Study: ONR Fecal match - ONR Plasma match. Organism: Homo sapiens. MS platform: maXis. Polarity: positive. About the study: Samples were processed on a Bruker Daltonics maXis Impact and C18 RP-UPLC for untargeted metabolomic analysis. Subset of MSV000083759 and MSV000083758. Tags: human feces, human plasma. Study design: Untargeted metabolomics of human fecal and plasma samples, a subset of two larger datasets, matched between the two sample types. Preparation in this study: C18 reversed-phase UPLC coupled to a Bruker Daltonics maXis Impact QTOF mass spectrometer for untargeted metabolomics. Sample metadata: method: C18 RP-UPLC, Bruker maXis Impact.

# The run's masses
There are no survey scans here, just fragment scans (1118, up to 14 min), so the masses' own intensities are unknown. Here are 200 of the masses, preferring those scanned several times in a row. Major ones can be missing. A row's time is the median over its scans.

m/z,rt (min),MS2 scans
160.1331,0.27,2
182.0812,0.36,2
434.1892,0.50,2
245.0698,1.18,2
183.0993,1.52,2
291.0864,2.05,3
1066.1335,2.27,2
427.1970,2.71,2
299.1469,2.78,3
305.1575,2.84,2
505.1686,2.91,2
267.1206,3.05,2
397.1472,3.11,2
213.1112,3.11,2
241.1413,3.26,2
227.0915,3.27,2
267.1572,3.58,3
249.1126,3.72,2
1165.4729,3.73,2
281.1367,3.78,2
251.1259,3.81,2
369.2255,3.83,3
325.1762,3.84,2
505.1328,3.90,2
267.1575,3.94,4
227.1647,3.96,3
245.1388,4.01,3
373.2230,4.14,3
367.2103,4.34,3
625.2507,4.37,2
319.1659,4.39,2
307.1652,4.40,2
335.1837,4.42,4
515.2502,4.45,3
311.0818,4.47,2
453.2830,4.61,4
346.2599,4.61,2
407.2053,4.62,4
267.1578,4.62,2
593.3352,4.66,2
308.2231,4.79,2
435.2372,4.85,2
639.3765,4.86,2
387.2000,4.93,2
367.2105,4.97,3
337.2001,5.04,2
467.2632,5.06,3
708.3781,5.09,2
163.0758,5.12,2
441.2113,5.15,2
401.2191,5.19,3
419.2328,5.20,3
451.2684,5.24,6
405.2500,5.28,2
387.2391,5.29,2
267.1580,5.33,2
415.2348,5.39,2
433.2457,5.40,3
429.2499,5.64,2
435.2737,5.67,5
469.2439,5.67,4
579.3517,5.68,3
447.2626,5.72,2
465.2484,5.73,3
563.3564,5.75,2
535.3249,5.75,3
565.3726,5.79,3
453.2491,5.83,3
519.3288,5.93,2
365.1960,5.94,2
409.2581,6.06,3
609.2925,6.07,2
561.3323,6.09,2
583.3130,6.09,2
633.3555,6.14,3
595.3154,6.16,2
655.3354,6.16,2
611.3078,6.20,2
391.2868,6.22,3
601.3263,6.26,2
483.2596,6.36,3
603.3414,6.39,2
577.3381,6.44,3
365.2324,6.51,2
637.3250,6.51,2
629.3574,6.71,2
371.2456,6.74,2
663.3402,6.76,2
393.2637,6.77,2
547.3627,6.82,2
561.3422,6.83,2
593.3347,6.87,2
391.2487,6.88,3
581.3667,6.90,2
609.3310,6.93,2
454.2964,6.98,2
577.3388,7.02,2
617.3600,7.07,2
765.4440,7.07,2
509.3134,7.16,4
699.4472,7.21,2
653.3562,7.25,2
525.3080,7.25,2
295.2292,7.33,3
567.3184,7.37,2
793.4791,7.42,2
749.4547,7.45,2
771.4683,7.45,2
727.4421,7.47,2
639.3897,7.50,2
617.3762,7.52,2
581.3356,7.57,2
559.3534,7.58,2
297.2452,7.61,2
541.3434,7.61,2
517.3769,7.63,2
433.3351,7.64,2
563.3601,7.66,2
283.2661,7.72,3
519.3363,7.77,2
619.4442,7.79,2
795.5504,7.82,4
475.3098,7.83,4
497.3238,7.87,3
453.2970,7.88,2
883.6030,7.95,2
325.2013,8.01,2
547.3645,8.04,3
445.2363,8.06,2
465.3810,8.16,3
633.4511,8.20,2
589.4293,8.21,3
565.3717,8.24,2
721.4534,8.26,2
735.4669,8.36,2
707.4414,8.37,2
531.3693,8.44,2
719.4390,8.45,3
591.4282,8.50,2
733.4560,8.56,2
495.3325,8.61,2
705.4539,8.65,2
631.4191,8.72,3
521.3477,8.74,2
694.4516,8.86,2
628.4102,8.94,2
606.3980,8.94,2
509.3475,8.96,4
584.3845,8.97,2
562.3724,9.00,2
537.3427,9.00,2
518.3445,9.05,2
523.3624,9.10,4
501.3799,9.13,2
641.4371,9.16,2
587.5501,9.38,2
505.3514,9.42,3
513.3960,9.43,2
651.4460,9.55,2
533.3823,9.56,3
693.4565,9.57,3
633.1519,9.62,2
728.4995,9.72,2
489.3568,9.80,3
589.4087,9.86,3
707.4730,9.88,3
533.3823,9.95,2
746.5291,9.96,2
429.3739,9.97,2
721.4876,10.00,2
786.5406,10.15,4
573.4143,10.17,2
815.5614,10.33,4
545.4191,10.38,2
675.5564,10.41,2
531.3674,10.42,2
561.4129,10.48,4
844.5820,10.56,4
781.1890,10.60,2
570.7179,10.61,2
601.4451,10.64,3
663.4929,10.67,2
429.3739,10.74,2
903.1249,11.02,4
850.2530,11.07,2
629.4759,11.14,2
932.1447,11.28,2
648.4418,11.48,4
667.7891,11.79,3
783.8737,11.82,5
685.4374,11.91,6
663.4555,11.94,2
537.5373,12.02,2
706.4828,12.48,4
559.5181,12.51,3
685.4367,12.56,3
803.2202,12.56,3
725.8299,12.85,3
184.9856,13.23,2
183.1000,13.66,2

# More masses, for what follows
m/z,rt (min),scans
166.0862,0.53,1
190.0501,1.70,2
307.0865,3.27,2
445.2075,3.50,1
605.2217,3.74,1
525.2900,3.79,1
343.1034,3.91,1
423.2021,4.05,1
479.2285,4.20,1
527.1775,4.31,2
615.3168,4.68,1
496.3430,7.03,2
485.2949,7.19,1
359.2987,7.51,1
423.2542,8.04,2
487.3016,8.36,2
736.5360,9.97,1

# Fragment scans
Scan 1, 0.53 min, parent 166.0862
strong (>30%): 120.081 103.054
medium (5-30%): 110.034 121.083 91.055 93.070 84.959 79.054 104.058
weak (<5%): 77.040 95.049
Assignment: Level 2: Phenylalanine | C9H11NO2 | [M+H]+ | NC(Cc1ccccc1)C(=O)O.
Peaks:
79.054 = C6H7+
91.055 = C7H7+ benzyl/tropylium
93.070 = C7H9+
95.049 = C6H7O+
103.054 = C8H7+
120.081 = C8H10N+ phenylalanine immonium

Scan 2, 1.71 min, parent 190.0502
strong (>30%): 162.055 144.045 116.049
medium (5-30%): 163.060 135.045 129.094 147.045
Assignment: Likely Kynurenic acid, O=C(O)c1cc(=O)c2ccccc2[nH]1 (C10H7NO3, [M+H]+). Class: Quinolines and derivatives.
Peaks:
116.049 = C8H6N+
135.045 = C8H7O2+
144.045 = C9H6NO+
147.045 = C9H7O2+
162.055 = C9H8NO2+
Possible structures for C10H7NO3 [M+H]+ (probability):
Kynurenic acid, O=C(O)c1cc(=O)c2ccccc2[nH]1: 0.78
8-hydroxy-2-quinolinecarboxylic acid, O=C(O)c1ccc2cccc(O)c2n1: 0.05
other: 0.17

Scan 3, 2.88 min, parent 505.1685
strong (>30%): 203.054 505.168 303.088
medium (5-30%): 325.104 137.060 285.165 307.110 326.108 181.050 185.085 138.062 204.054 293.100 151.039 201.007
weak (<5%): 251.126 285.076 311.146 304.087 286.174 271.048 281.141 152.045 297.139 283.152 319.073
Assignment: Likely Hovetrichoside A, COc1cc(C(CO)C(OC2OC(CO)C(O)C(O)C2O)c2ccc(O)c(OC)c2)ccc1O or a close isomer (C23H30O11, [M+Na]+).
Peaks:
137.060 = C8H9O2+
151.039 = C8H7O3+
181.050 = C9H9O4+
203.054 = C6H12NaO6+
251.126 = C12H20NaO4+
293.100 = C13H18NaO6+
311.146 = C14H24NaO6+
325.104 = C17H18NaO5+
505.168 = precursor
Possible structures for C23H30O11 [M+Na]+ (probability):
Hovetrichoside A, COc1cc(C(CO)C(OC2OC(CO)C(O)C(O)C2O)c2ccc(O)c(OC)c2)ccc1O: 0.34
other: 0.66

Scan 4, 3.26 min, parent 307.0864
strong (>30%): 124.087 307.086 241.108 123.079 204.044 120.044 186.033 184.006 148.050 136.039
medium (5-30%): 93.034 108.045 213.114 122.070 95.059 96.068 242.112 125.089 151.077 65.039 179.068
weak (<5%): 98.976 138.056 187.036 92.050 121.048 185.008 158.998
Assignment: Likely Cc1cc(C)nc(NS(=O)(=O)c2ccc(NC=O)cc2)n1 (C13H14N4O3S, [M+H]+).
Peaks:
65.039 = C5H5+
92.050 = C6H6N+
93.034 = C6H5O+
108.045 = C6H6NO+
120.044 = C7H6NO+
124.087 = C6H10N3+
136.039 = C7H6NO2+
138.056 = C7H8NO2+
148.050 = C7H6N3O+
151.077 = C9H11O2+
184.006 = C7H6NO3S+
186.033 = C6H8N3O2S+
204.044 = C6H10N3O3S+
213.114 = C12H13N4+
241.108 = C13H13N4O+
307.086 = precursor
Possible structures for C13H14N4O3S [M+H]+ (probability):
Cc1cc(C)nc(NS(=O)(=O)c2ccc(NC=O)cc2)n1: 0.72
other: 0.28

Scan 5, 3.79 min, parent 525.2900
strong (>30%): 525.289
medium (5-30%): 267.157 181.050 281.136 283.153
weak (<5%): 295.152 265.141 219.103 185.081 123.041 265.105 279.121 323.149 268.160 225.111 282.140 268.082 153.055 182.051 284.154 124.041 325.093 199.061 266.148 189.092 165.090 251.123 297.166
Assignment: Likely undecaethylene glycol, OCCOCCOCCOCCOCCOCCOCCOCCOCCOCCOCCO (C22H46O12, [M+Na]+). This ion alone may not settle the call.
Peaks:
153.055 = C8H9O3+
181.050 = C9H9O4+
185.081 = C9H13O4+
189.092 = C12H13O2+
199.061 = C9H11O5+
219.103 = C13H15O3+
525.289 = precursor

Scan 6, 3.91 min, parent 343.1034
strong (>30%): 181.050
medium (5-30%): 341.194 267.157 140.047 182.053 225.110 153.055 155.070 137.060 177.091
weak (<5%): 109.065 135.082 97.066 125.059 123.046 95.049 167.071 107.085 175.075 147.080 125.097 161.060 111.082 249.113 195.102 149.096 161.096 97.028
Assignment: Tentatively COc1cc(C(=O)OCC2OC(O)C(O)C(O)C2O)cc(OC)c1O or a related isomer (C15H20O10, [M+H-H2O]+).
Peaks:
97.066 = C6H9O+
109.065 = C7H9O+
135.082 = C9H11O+
137.060 = C8H9O2+
153.055 = C8H9O3+
155.070 = C8H11O3+
177.091 = C11H13O2+
181.050 = C9H9O4+
Possible structures (probability):
COc1cc(C(=O)OCC2OC(O)C(O)C(O)C2O)cc(OC)c1O as [M+H-H2O]+: 0.43
Benzoic acid + 1O, 2MeO, O-Hex, COc1cc(C(=O)OC2OC(CO)C(O)C(O)C2O)cc(OC)c1O as [M+H-H2O]+: 0.06
COc1cc(C(=O)OC2C(O)OC(CO)C(O)C2O)cc(OC)c1O as [M+H-H2O]+: 0.05
COc1cc(C(=O)OC2C(O)C(O)OC(CO)C2O)cc(OC)c1O as [M+H-H2O]+ (in silico): 0.05
COc1cc2cc(OC)c1OC1OC(COC2=O)C(O)C(O)C1O as [M+H]+: 0.03
other: 0.38

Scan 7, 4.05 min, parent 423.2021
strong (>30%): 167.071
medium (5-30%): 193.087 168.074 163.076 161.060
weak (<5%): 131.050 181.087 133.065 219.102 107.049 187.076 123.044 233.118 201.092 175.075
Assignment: Tentatively 5,5'-Dimethoxysecoisolariciresinol, COc1cc(CC(CO)C(CO)Cc2cc(OC)c(O)c(OC)c2)cc(OC)c1O (C22H30O8, [M+H]+).
Peaks:
161.060 = C10H9O2+
163.076 = C10H11O2+
167.071 = C9H11O3+
193.087 = C11H13O3+
Possible structures for C22H30O8 [M+H]+ (probability):
5,5'-Dimethoxysecoisolariciresinol, COc1cc(CC(CO)C(CO)Cc2cc(OC)c(O)c(OC)c2)cc(OC)c1O: 0.55
COc1cc(CC(O)C(O)CC(O)CCc2cc(OC)c(O)c(OC)c2)ccc1O: 0.04
other: 0.41

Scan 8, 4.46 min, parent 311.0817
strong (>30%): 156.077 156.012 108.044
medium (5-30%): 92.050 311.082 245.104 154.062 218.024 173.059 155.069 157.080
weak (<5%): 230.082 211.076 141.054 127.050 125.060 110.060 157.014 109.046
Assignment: Likely Sulfadimethoxine, COc1cc(NS(=O)(=O)c2ccc(N)cc2)nc(OC)n1 (C12H14N4O4S, [M+H]+).
Peaks:
92.050 = C6H6N+
108.044 = C6H6NO+
154.062 = C6H8N3O2+
156.012 = C6H6NO2S+
156.077 = C6H10N3O2+
218.024 = C6H8N3O4S+
245.104 = C12H13N4O2+
311.082 = precursor
Possible structures for C12H14N4O4S [M+H]+ (probability):
Sulfadimethoxine, COc1cc(NS(=O)(=O)c2ccc(N)cc2)nc(OC)n1: 0.79
sulphamoprine, COc1cc(OC)nc(NS(=O)(=O)c2ccc(N)cc2)n1: 0.09
Sulfadoxine, COc1ncnc(NS(=O)(=O)c2ccc(N)cc2)c1OC: 0.05
other: 0.07

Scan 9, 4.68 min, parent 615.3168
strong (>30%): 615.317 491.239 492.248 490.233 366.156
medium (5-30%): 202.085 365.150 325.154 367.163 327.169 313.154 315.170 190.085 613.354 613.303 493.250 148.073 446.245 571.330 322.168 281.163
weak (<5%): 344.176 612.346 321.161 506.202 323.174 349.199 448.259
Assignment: Tentatively Urobilinogen, CCC1=C(C)C(Cc2[nH]c(Cc3[nH]c(CC4NC(=O)C(C)=C4CC)c(C)c3CCC(=O)O)c(CCC(=O)O)c2C)NC1=O (C33H44N4O6, [M+Na]+).
Peaks:
202.085 = C10H13NNaO2+
322.168 = C17H24NO5+
571.330 = C32H44N4NaO4+
615.317 = precursor
Possible structures for C33H44N4O6 [M+Na]+ (probability):
Urobilinogen, CCC1=C(C)C(Cc2[nH]c(Cc3[nH]c(CC4NC(=O)C(C)=C4CC)c(C)c3CCC(=O)O)c(CCC(=O)O)c2C)NC1=O: 0.60
CCC1=C(C)C(Cc2[nH]c(Cc3[nH]c(CC4NC(=O)C(CC)=C4C)c(C)c3CCC(=O)O)c(CCC(=O)O)c2C)NC1=O: 0.05
other: 0.35

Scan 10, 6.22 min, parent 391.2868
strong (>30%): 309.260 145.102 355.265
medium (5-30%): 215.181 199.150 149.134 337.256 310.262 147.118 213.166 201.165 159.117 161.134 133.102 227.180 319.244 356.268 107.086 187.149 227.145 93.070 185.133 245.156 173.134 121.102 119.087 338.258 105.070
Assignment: Level 2: 12-Ketolithocholic acid | C24H38O4 | [M+H]+ | C12CCC3CC(O)CCC3(C)C1CC(=O)C1(C)C(C(C)CCC(=O)O)CCC21.
Peaks:
93.070 = C7H9+
105.070 = C8H9+
107.086 = C8H11+
119.087 = C9H11+
121.102 = C9H13+
133.102 = C10H13+
145.102 = C11H13+
147.118 = C11H15+
149.134 = C11H17+
159.117 = C12H15+
161.134 = C12H17+
173.134 = C13H17+
185.133 = C14H17+
187.149 = C14H19+
199.150 = C15H19+
201.165 = C15H21+
213.166 = C16H21+
215.181 = C16H23+
227.180 = C17H23+
245.156 = C16H21O2+
309.260 = C23H33+
319.244 = C24H31+
337.256 = C24H33O+
355.265 = C24H35O2+

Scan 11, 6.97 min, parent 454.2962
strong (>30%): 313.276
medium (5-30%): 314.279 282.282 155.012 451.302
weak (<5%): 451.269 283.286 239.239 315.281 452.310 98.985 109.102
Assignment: LPE 16:0, C21H44NO7P, [M+H]+; lysophosphatidylethanolamine by its class-specific fragments.
Peaks:
155.012 = C3H8O5P+
282.282 = C18H36NO+
313.276 = C19H37O3+

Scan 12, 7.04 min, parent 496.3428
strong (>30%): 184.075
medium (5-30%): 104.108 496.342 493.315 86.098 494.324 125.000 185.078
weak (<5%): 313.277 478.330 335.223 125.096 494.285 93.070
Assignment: Level 3: LPC 16:0 | C24H50NO7P | [M+H]+.
Peaks:
86.098 = C5H12N+
104.108 = C5H14NO+
125.000 = C2H6O4P+
184.075 = C5H15NO4P+
496.342 = precursor

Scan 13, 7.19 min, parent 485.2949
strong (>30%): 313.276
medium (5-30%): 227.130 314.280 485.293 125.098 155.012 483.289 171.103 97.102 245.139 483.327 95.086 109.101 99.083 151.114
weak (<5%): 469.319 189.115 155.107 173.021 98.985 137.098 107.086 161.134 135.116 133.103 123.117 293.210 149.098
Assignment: A weak lead: LPG 16:0, C22H45O9P, [M+H]+. A better scan would help confirm this.
Peaks:
95.086 = C7H11+
97.102 = C7H13+
98.985 = H4O4P+
107.086 = C8H11+
109.101 = C8H13+
137.098 = C9H13O+
151.114 = C10H15O+
155.107 = C9H15O2+
161.134 = C12H17+
171.103 = C9H15O3+
173.021 = C3H10O6P+
189.115 = C9H17O4+
227.130 = C12H19O4+
245.139 = C12H21O5+
313.276 = C19H37O3+

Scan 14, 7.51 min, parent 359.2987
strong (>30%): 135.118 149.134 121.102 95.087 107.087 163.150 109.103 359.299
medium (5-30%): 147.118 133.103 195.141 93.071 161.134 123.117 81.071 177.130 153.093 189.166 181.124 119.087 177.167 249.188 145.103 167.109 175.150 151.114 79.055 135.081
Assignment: Tentatively Lithocholic acid, CC(CCC(=O)O)C1CCC2C3CCC4CC(O)CCC4(C)C3CCC12C (C24H40O3, [M+H-H2O]+). Class: Steroids and steroid derivatives.
Peaks:
79.055 = C6H7+
81.071 = C6H9+
93.071 = C7H9+
95.087 = C7H11+
107.087 = C8H11+
109.103 = C8H13+
119.087 = C9H11+
121.102 = C9H13+
123.117 = C9H15+
133.103 = C10H13+
135.081 = C9H11O+
135.118 = C10H15+
145.103 = C11H13+
147.118 = C11H15+
149.134 = C11H17+
151.114 = C10H15O+
153.093 = C9H13O2+
161.134 = C12H17+
163.150 = C12H19+
167.109 = C10H15O2+
175.150 = C13H19+
177.130 = C12H17O+
181.124 = C11H17O2+
189.166 = C14H21+
249.188 = C16H25O2+
359.299 = precursor
Possible structures for C24H40O3 [M+H-H2O]+ (probability):
Lithocholic acid, CC(CCC(=O)O)C1CCC2C3CCC4CC(O)CCC4(C)C3CCC12C: 0.60
CC(CCC(=O)O)C1CCC2C3CCC4CCCC(O)C4(C)C3CCC12C: 0.04
7alpha-Hydroxy-5beta-cholan-24-oic Acid, CC(CCC(=O)O)C1CCC2C3C(O)CC4CCCCC4(C)C3CCC12C: 0.03
other: 0.33

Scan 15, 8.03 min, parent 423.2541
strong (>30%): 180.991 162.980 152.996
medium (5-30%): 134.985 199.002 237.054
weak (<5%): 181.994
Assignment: Tentatively dibutyl 2-dibutoxyphosphorylbutanedioate, CCCCOC(=O)CC(C(=O)OCCCC)P(=O)(OCCCC)OCCCC (C20H39O7P, [M+H]+).
Peaks:
134.985 = C3H4O4P+
152.996 = C3H6O5P+
162.980 = C4H4O5P+
180.991 = C4H6O6P+
237.054 = C8H14O6P+
Possible structures for C20H39O7P [M+H]+ (probability):
dibutyl 2-dibutoxyphosphorylbutanedioate, CCCCOC(=O)CC(C(=O)OCCCC)P(=O)(OCCCC)OCCCC: 0.64
other: 0.36

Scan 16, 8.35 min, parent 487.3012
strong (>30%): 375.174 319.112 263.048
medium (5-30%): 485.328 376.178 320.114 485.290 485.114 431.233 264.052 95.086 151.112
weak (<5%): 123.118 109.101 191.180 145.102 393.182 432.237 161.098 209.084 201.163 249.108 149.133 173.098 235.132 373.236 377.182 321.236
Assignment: Tentatively CC(C)(C)c1cc2c(c(C(C)(C)C)c1)OP(=O)(O)Oc1c(cc(C(C)(C)C)cc1C(C)(C)C)C2 (C29H43O4P, [M+H]+). A better scan would help confirm this.
Peaks:
95.086 = C7H11+
109.101 = C8H13+
123.118 = C9H15+
145.102 = C11H13+
151.112 = C10H15O+
191.180 = C14H23+
319.112 = C17H20O4P+
375.174 = C21H28O4P+
431.233 = C25H36O4P+
Possible structures for C29H43O4P [M+H]+ (probability):
CC(C)(C)c1cc2c(c(C(C)(C)C)c1)OP(=O)(O)Oc1c(cc(C(C)(C)C)cc1C(C)(C)C)C2: 0.53
other: 0.47

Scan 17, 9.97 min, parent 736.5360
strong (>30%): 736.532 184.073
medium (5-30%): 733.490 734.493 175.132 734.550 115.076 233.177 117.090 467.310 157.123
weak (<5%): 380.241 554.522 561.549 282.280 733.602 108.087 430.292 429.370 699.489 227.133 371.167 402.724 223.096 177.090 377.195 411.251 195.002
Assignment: [M+H]+ of PC O-34:6, C42H74NO7P (rule-based lipid annotation). Sum composition; the individual chains are not resolved.
Peaks:
115.076 = C6H11O2+
117.090 = C6H13O2+
157.123 = C9H17O2+
184.073 = C5H15NO4P+
223.096 = C12H15O4+
233.177 = C12H25O4+
282.280 = C18H36NO+
411.251 = C19H40O7P+
736.532 = precursor

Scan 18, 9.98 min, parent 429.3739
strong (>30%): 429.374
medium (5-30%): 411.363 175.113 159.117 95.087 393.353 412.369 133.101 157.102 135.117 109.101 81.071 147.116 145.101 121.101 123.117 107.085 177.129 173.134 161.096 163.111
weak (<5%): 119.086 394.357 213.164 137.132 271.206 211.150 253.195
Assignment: Tentatively CCC(CCC(C)C1CCC2C3C(=O)C=C4CC(O)CCC4(C)C3CCC12C)C(C)C or a related isomer (C29H48O2, [M+H]+).
Peaks:
81.071 = C6H9+
95.087 = C7H11+
107.085 = C8H11+
109.101 = C8H13+
119.086 = C9H11+
121.101 = C9H13+
123.117 = C9H15+
133.101 = C10H13+
135.117 = C10H15+
137.132 = C10H17+
145.101 = C11H13+
147.116 = C11H15+
157.102 = C12H13+
159.117 = C12H15+
161.096 = C11H13O+
163.111 = C11H15O+
173.134 = C13H17+
175.113 = C12H15O+
177.129 = C12H17O+
211.150 = C16H19+
213.164 = C16H21+
271.206 = C19H27O+
393.353 = C29H45+
411.363 = C29H47O+
429.374 = precursor
Possible structures for C29H48O2 [M+H]+ (probability):
CCC(CCC(C)C1CCC2C3C(=O)C=C4CC(O)CCC4(C)C3CCC12C)C(C)C: 0.24
6alpha-hydroxystigmast-4-en-3-one, CCC(CCC(C)C1CCC2C3CC(O)C4=CC(=O)CCC4(C)C3CCC12C)C(C)C: 0.10
CCC(CCC(C)C1CCC2C3C(C=O)=C4CC(O)CCC4(C)C3CCC12C)C(C)C: 0.05
other: 0.61

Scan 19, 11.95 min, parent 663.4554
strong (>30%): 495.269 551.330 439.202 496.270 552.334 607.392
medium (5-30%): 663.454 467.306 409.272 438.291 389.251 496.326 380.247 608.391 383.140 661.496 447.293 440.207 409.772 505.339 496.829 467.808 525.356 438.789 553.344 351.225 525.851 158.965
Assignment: C42H63O4P, [M+H]+: Tris(2,4-di-tert-butylphenyl)phosphate or an isomer (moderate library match). CC(C)(C)c1ccc(OP(=O)(Oc2ccc(C(C)(C)C)cc2C(C)(C)C)Oc2ccc(C(C)(C)C)cc2C(C)(C)C)c(C(C)(C)C)c1.
Peaks:
383.140 = C22H24O4P+
439.202 = C26H32O4P+
495.269 = C30H40O4P+
551.330 = C34H48O4P+
607.392 = C38H56O4P+
663.454 = precursor

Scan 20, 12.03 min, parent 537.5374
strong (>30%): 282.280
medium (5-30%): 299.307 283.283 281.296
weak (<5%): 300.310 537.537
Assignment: Tentatively N-[2-(hexadecanoylamino)ethyl]hexadecanamide, CCCCCCCCCCCCCCCC(=O)NCCNC(=O)CCCCCCCCCCCCCCC or a related isomer (C34H68N2O2, [M+H]+). Class: Fatty Acyls.
Peaks:
281.296 = C18H37N2+
282.280 = C18H36NO+
299.307 = C18H39N2O+
537.537 = precursor

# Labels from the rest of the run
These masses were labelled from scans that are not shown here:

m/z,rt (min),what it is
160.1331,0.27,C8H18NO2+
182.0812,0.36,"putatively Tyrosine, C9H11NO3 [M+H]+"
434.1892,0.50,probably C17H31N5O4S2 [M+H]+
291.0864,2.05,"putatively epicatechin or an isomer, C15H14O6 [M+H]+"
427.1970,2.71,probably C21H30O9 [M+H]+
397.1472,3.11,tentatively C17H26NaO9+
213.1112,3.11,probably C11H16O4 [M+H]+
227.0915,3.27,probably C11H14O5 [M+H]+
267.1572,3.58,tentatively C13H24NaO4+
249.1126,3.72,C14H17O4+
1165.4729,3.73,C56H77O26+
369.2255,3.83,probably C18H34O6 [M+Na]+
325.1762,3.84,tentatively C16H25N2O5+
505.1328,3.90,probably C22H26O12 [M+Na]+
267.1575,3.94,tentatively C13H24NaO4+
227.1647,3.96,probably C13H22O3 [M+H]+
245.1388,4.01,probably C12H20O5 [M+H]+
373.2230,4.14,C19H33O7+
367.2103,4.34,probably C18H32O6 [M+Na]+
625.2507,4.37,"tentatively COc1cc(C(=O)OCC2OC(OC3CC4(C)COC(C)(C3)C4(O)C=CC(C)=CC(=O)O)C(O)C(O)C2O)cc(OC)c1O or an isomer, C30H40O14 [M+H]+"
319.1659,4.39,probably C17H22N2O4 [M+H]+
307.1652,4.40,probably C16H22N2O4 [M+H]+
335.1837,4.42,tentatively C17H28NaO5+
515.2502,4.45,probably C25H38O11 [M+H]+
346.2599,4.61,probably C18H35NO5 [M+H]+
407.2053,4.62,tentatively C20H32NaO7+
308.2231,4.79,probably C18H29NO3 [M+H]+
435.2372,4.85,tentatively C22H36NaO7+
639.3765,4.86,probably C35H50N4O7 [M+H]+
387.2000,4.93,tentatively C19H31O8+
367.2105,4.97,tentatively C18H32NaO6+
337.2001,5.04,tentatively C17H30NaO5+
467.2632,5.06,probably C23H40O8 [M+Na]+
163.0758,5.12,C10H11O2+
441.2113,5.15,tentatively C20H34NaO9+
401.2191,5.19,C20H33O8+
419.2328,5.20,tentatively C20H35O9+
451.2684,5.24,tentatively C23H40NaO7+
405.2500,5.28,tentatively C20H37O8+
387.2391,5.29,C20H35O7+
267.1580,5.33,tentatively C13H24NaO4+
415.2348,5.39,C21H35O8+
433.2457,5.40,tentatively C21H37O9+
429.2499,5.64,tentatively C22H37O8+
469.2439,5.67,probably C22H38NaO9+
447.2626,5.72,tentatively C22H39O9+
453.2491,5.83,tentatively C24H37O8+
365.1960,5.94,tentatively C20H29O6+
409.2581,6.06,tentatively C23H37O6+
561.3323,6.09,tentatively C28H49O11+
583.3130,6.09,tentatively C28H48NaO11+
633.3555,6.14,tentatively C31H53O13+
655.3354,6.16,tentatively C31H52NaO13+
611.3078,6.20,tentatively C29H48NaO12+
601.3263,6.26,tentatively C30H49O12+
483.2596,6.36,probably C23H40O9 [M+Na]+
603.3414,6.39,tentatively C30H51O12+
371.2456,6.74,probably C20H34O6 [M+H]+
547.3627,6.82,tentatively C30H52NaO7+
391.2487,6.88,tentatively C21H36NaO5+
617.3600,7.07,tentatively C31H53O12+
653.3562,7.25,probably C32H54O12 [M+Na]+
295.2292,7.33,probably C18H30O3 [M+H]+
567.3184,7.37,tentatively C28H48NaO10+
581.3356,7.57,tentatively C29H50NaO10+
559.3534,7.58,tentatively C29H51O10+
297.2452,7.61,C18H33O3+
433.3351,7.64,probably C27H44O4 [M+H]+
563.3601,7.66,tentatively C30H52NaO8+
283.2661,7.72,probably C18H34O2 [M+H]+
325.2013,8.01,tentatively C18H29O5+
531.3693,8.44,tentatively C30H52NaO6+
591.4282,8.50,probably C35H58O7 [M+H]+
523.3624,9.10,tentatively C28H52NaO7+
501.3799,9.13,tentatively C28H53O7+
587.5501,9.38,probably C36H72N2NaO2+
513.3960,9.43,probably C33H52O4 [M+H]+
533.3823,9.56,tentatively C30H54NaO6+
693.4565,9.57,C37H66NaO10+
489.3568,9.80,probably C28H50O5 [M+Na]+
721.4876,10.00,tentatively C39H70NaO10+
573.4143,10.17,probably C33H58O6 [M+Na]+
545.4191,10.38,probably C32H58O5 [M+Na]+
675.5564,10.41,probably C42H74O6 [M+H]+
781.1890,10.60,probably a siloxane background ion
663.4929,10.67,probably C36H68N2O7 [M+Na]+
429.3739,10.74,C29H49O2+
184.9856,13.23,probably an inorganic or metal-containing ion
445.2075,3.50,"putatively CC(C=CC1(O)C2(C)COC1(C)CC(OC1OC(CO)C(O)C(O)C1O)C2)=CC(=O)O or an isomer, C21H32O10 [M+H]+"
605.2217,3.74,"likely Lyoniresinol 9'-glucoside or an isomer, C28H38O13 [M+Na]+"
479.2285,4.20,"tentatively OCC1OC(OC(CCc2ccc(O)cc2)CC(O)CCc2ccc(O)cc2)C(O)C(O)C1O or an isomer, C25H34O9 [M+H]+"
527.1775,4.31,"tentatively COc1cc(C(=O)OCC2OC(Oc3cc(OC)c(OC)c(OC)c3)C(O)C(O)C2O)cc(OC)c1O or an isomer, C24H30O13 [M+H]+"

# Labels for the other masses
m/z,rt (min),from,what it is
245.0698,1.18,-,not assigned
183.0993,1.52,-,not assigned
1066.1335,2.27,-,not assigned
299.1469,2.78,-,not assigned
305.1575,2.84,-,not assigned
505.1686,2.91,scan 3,"likely Hovetrichoside A or an isomer, C23H30O11 [M+Na]+"
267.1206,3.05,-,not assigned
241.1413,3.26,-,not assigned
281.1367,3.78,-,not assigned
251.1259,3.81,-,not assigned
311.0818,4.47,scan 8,"likely Sulfadimethoxine, C12H14N4O4S [M+H]+, often an added standard"
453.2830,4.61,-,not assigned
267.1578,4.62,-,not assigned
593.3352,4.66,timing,probably [M+H]+ of the molecule that gives 615.3168 (tentatively Urobilinogen)
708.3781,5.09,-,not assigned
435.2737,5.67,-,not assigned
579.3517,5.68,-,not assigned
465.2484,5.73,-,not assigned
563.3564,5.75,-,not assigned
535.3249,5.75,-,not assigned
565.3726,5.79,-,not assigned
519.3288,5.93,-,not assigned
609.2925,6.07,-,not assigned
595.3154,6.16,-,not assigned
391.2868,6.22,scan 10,"putatively 12-Ketolithocholic acid, C24H38O4 [M+H]+"
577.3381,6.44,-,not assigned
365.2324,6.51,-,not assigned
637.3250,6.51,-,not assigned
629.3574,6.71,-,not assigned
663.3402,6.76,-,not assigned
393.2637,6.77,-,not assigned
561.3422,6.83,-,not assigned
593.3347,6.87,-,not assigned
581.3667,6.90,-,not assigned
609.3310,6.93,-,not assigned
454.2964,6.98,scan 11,"LPE 16:0, C21H44NO7P [M+H]+"
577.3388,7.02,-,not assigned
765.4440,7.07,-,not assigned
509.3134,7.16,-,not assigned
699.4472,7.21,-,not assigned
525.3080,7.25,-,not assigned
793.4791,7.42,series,"likely a PEG-type polymer or detergent, one of a series with steps of C2H4O"
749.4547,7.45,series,"likely a PEG-type polymer or detergent, one of a series with steps of C2H4O"
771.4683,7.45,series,"likely a PEG-type polymer or detergent, one of a series with steps of C2H4O"
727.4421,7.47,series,"likely a PEG-type polymer or detergent, one of a series with steps of C2H4O"
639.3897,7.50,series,"likely a PEG-type polymer or detergent, one of a series with steps of C2H4O"
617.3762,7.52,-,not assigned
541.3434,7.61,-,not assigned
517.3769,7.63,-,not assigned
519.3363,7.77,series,"likely a PEG-type polymer or detergent, one of a series with steps of C2H4O"
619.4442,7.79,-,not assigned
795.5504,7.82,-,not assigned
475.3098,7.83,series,"likely a PEG-type polymer or detergent, one of a series with steps of C2H4O"
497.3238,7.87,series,"likely a PEG-type polymer or detergent, one of a series with steps of C2H4O"
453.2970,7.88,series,"likely a PEG-type polymer or detergent, one of a series with steps of C2H4O"
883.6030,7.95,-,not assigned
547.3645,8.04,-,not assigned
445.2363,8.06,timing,"probably [M+Na]+ of the molecule that gives 423.2542 (tentatively dibutyl 2-dibutoxyphosphorylbutanedioate), usually a lab contaminant"
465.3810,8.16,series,"likely a PEG-type polymer or detergent, one of a series with steps of C2H4O"
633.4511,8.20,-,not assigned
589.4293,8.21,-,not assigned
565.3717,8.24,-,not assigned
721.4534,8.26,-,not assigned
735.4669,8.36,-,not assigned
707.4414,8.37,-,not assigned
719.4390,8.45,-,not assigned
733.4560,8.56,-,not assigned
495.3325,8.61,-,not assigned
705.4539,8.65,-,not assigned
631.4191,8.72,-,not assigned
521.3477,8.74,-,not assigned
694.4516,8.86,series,"likely a PEG-type polymer or detergent, one of a series with steps of C2H4O"
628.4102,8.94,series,"likely a PEG-type polymer or detergent, one of a series with steps of C2H4O"
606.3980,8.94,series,"likely a PEG-type polymer or detergent, one of a series with steps of C2H4O"
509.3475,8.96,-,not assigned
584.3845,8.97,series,"likely a PEG-type polymer or detergent, one of a series with steps of C2H4O"
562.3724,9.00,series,"likely a PEG-type polymer or detergent, one of a series with steps of C2H4O"
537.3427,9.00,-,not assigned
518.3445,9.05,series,"likely a PEG-type polymer or detergent, one of a series with steps of C2H4O"
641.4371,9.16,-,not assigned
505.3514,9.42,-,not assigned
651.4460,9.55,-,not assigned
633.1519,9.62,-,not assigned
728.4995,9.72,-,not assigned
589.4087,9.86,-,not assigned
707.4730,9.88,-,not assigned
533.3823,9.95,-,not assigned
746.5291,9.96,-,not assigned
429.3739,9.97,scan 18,"tentatively CCC(CCC(C)C1CCC2C3C(=O)C=C4CC(O)CCC4(C)C3CCC12C)C(C)C or an isomer, C29H48O2 [M+H]+"
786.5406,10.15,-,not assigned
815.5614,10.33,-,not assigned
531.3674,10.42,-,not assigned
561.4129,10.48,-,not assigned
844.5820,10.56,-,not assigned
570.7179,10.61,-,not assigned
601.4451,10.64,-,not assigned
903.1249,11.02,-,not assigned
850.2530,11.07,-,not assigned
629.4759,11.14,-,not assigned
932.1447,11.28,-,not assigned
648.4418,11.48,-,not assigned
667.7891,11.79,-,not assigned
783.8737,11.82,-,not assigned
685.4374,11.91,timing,"probably [M+Na]+ of the molecule that gives 663.4555 (tentatively Tris(2,4-di-tert-butylphenyl)phosphate or an isomer), usually a lab contaminant"
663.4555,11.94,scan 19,"tentatively Tris(2,4-di-tert-butylphenyl)phosphate or an isomer, C42H63O4P [M+H]+, usually a lab contaminant"
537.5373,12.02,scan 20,"tentatively N-[2-(hexadecanoylamino)ethyl]hexadecanamide or an isomer, C34H68N2O2 [M+H]+, usually a lab contaminant"
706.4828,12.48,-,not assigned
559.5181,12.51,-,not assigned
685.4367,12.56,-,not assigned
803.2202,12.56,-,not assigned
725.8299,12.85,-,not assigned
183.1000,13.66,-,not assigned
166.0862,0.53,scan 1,"putatively Phenylalanine, C9H11NO2 [M+H]+"
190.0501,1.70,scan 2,"likely Kynurenic acid, C10H7NO3 [M+H]+"
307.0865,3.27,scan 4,"likely Cc1cc(C)nc(NS(=O)(=O)c2ccc(NC=O)cc2)n1, C13H14N4O3S [M+H]+"
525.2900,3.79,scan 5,"likely undecaethylene glycol, C22H46O12 [M+Na]+, usually a lab contaminant"
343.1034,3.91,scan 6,"tentatively COc1cc(C(=O)OCC2OC(O)C(O)C(O)C2O)cc(OC)c1O or an isomer, C15H20O10 [M+H-H2O]+"
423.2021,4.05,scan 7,"tentatively 5,5'-Dimethoxysecoisolariciresinol, C22H30O8 [M+H]+"
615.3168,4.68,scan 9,"tentatively Urobilinogen, C33H44N4O6 [M+Na]+"
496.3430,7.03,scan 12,"LPC 16:0, C24H50NO7P [M+H]+"
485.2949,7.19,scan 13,"tentatively LPG 16:0, C22H45O9P [M+H]+"
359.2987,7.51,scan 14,"tentatively Lithocholic acid, C24H40O3 [M+H-H2O]+"
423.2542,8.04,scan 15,"tentatively dibutyl 2-dibutoxyphosphorylbutanedioate, C20H39O7P [M+H]+, usually a lab contaminant"
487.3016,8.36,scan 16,"tentatively CC(C)(C)c1cc2c(c(C(C)(C)C)c1)OP(=O)(O)Oc1c(cc(C(C)(C)C)cc1C(C)(C)C)C2, C29H43O4P [M+H]+, usually a lab contaminant"
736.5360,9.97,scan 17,"PC O-34:6, C42H74NO7P [M+H]+"

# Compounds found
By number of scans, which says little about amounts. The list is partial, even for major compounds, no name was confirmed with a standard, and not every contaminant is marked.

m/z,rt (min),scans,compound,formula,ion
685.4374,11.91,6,"tentatively Tris(2,4-di-tert-butylphenyl)phosphate or an isomer, usually a lab contaminant",C42H63O4P,probably [M+Na]+
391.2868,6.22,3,putatively 12-Ketolithocholic acid,C24H38O4,[M+H]+
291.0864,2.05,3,putatively epicatechin or an isomer,C15H14O6,[M+H]+
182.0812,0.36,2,putatively Tyrosine,C9H11NO3,[M+H]+
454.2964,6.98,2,LPE 16:0,C21H44NO7P,[M+H]+
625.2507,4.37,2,tentatively COc1cc(C(=O)OCC2OC(OC3CC4(C)COC(C)(C3)C4(O)C=CC(C)=CC(=O)O)C(O)C(O)C2O)cc(OC)c1O or an isomer,C30H40O14,[M+H]+
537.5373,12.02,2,"tentatively N-[2-(hexadecanoylamino)ethyl]hexadecanamide or an isomer, usually a lab contaminant",C34H68N2O2,[M+H]+
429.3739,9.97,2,tentatively CCC(CCC(C)C1CCC2C3C(=O)C=C4CC(O)CCC4(C)C3CCC12C)C(C)C or an isomer,C29H48O2,[M+H]+
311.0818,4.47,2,"likely Sulfadimethoxine, often an added standard",C12H14N4O4S,[M+H]+
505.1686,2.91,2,likely Hovetrichoside A or an isomer,C23H30O11,[M+Na]+
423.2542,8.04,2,"tentatively dibutyl 2-dibutoxyphosphorylbutanedioate, usually a lab contaminant",C20H39O7P,[M+H]+
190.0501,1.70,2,likely Kynurenic acid,C10H7NO3,[M+H]+
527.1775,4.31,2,tentatively COc1cc(C(=O)OCC2OC(Oc3cc(OC)c(OC)c(OC)c3)C(O)C(O)C2O)cc(OC)c1O or an isomer,C24H30O13,[M+H]+
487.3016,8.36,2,"tentatively CC(C)(C)c1cc2c(c(C(C)(C)C)c1)OP(=O)(O)Oc1c(cc(C(C)(C)C)cc1C(C)(C)C)C2, usually a lab contaminant",C29H43O4P,[M+H]+
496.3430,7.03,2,LPC 16:0,C24H50NO7P,[M+H]+
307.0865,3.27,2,likely Cc1cc(C)nc(NS(=O)(=O)c2ccc(NC=O)cc2)n1,C13H14N4O3S,[M+H]+
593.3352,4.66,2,tentatively Urobilinogen,C33H44N4O6,probably [M+H]+
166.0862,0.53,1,putatively Phenylalanine,C9H11NO2,[M+H]+
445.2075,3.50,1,putatively CC(C=CC1(O)C2(C)COC1(C)CC(OC1OC(CO)C(O)C(O)C1O)C2)=CC(=O)O or an isomer,C21H32O10,[M+H]+
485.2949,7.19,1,tentatively LPG 16:0,C22H45O9P,[M+H]+
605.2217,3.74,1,likely Lyoniresinol 9'-glucoside or an isomer,C28H38O13,[M+Na]+
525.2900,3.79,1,"likely undecaethylene glycol, usually a lab contaminant",C22H46O12,[M+Na]+
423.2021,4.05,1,"tentatively 5,5'-Dimethoxysecoisolariciresinol",C22H30O8,[M+H]+
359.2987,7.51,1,tentatively Lithocholic acid,C24H40O3,[M+H-H2O]+
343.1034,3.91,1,tentatively COc1cc(C(=O)OCC2OC(O)C(O)C(O)C2O)cc(OC)c1O or an isomer,C15H20O10,[M+H-H2O]+
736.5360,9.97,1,PC O-34:6,C42H74NO7P,[M+H]+
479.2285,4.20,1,tentatively OCC1OC(OC(CCc2ccc(O)cc2)CC(O)CCc2ccc(O)cc2)C(O)C(O)C1O or an isomer,C25H34O9,[M+H]+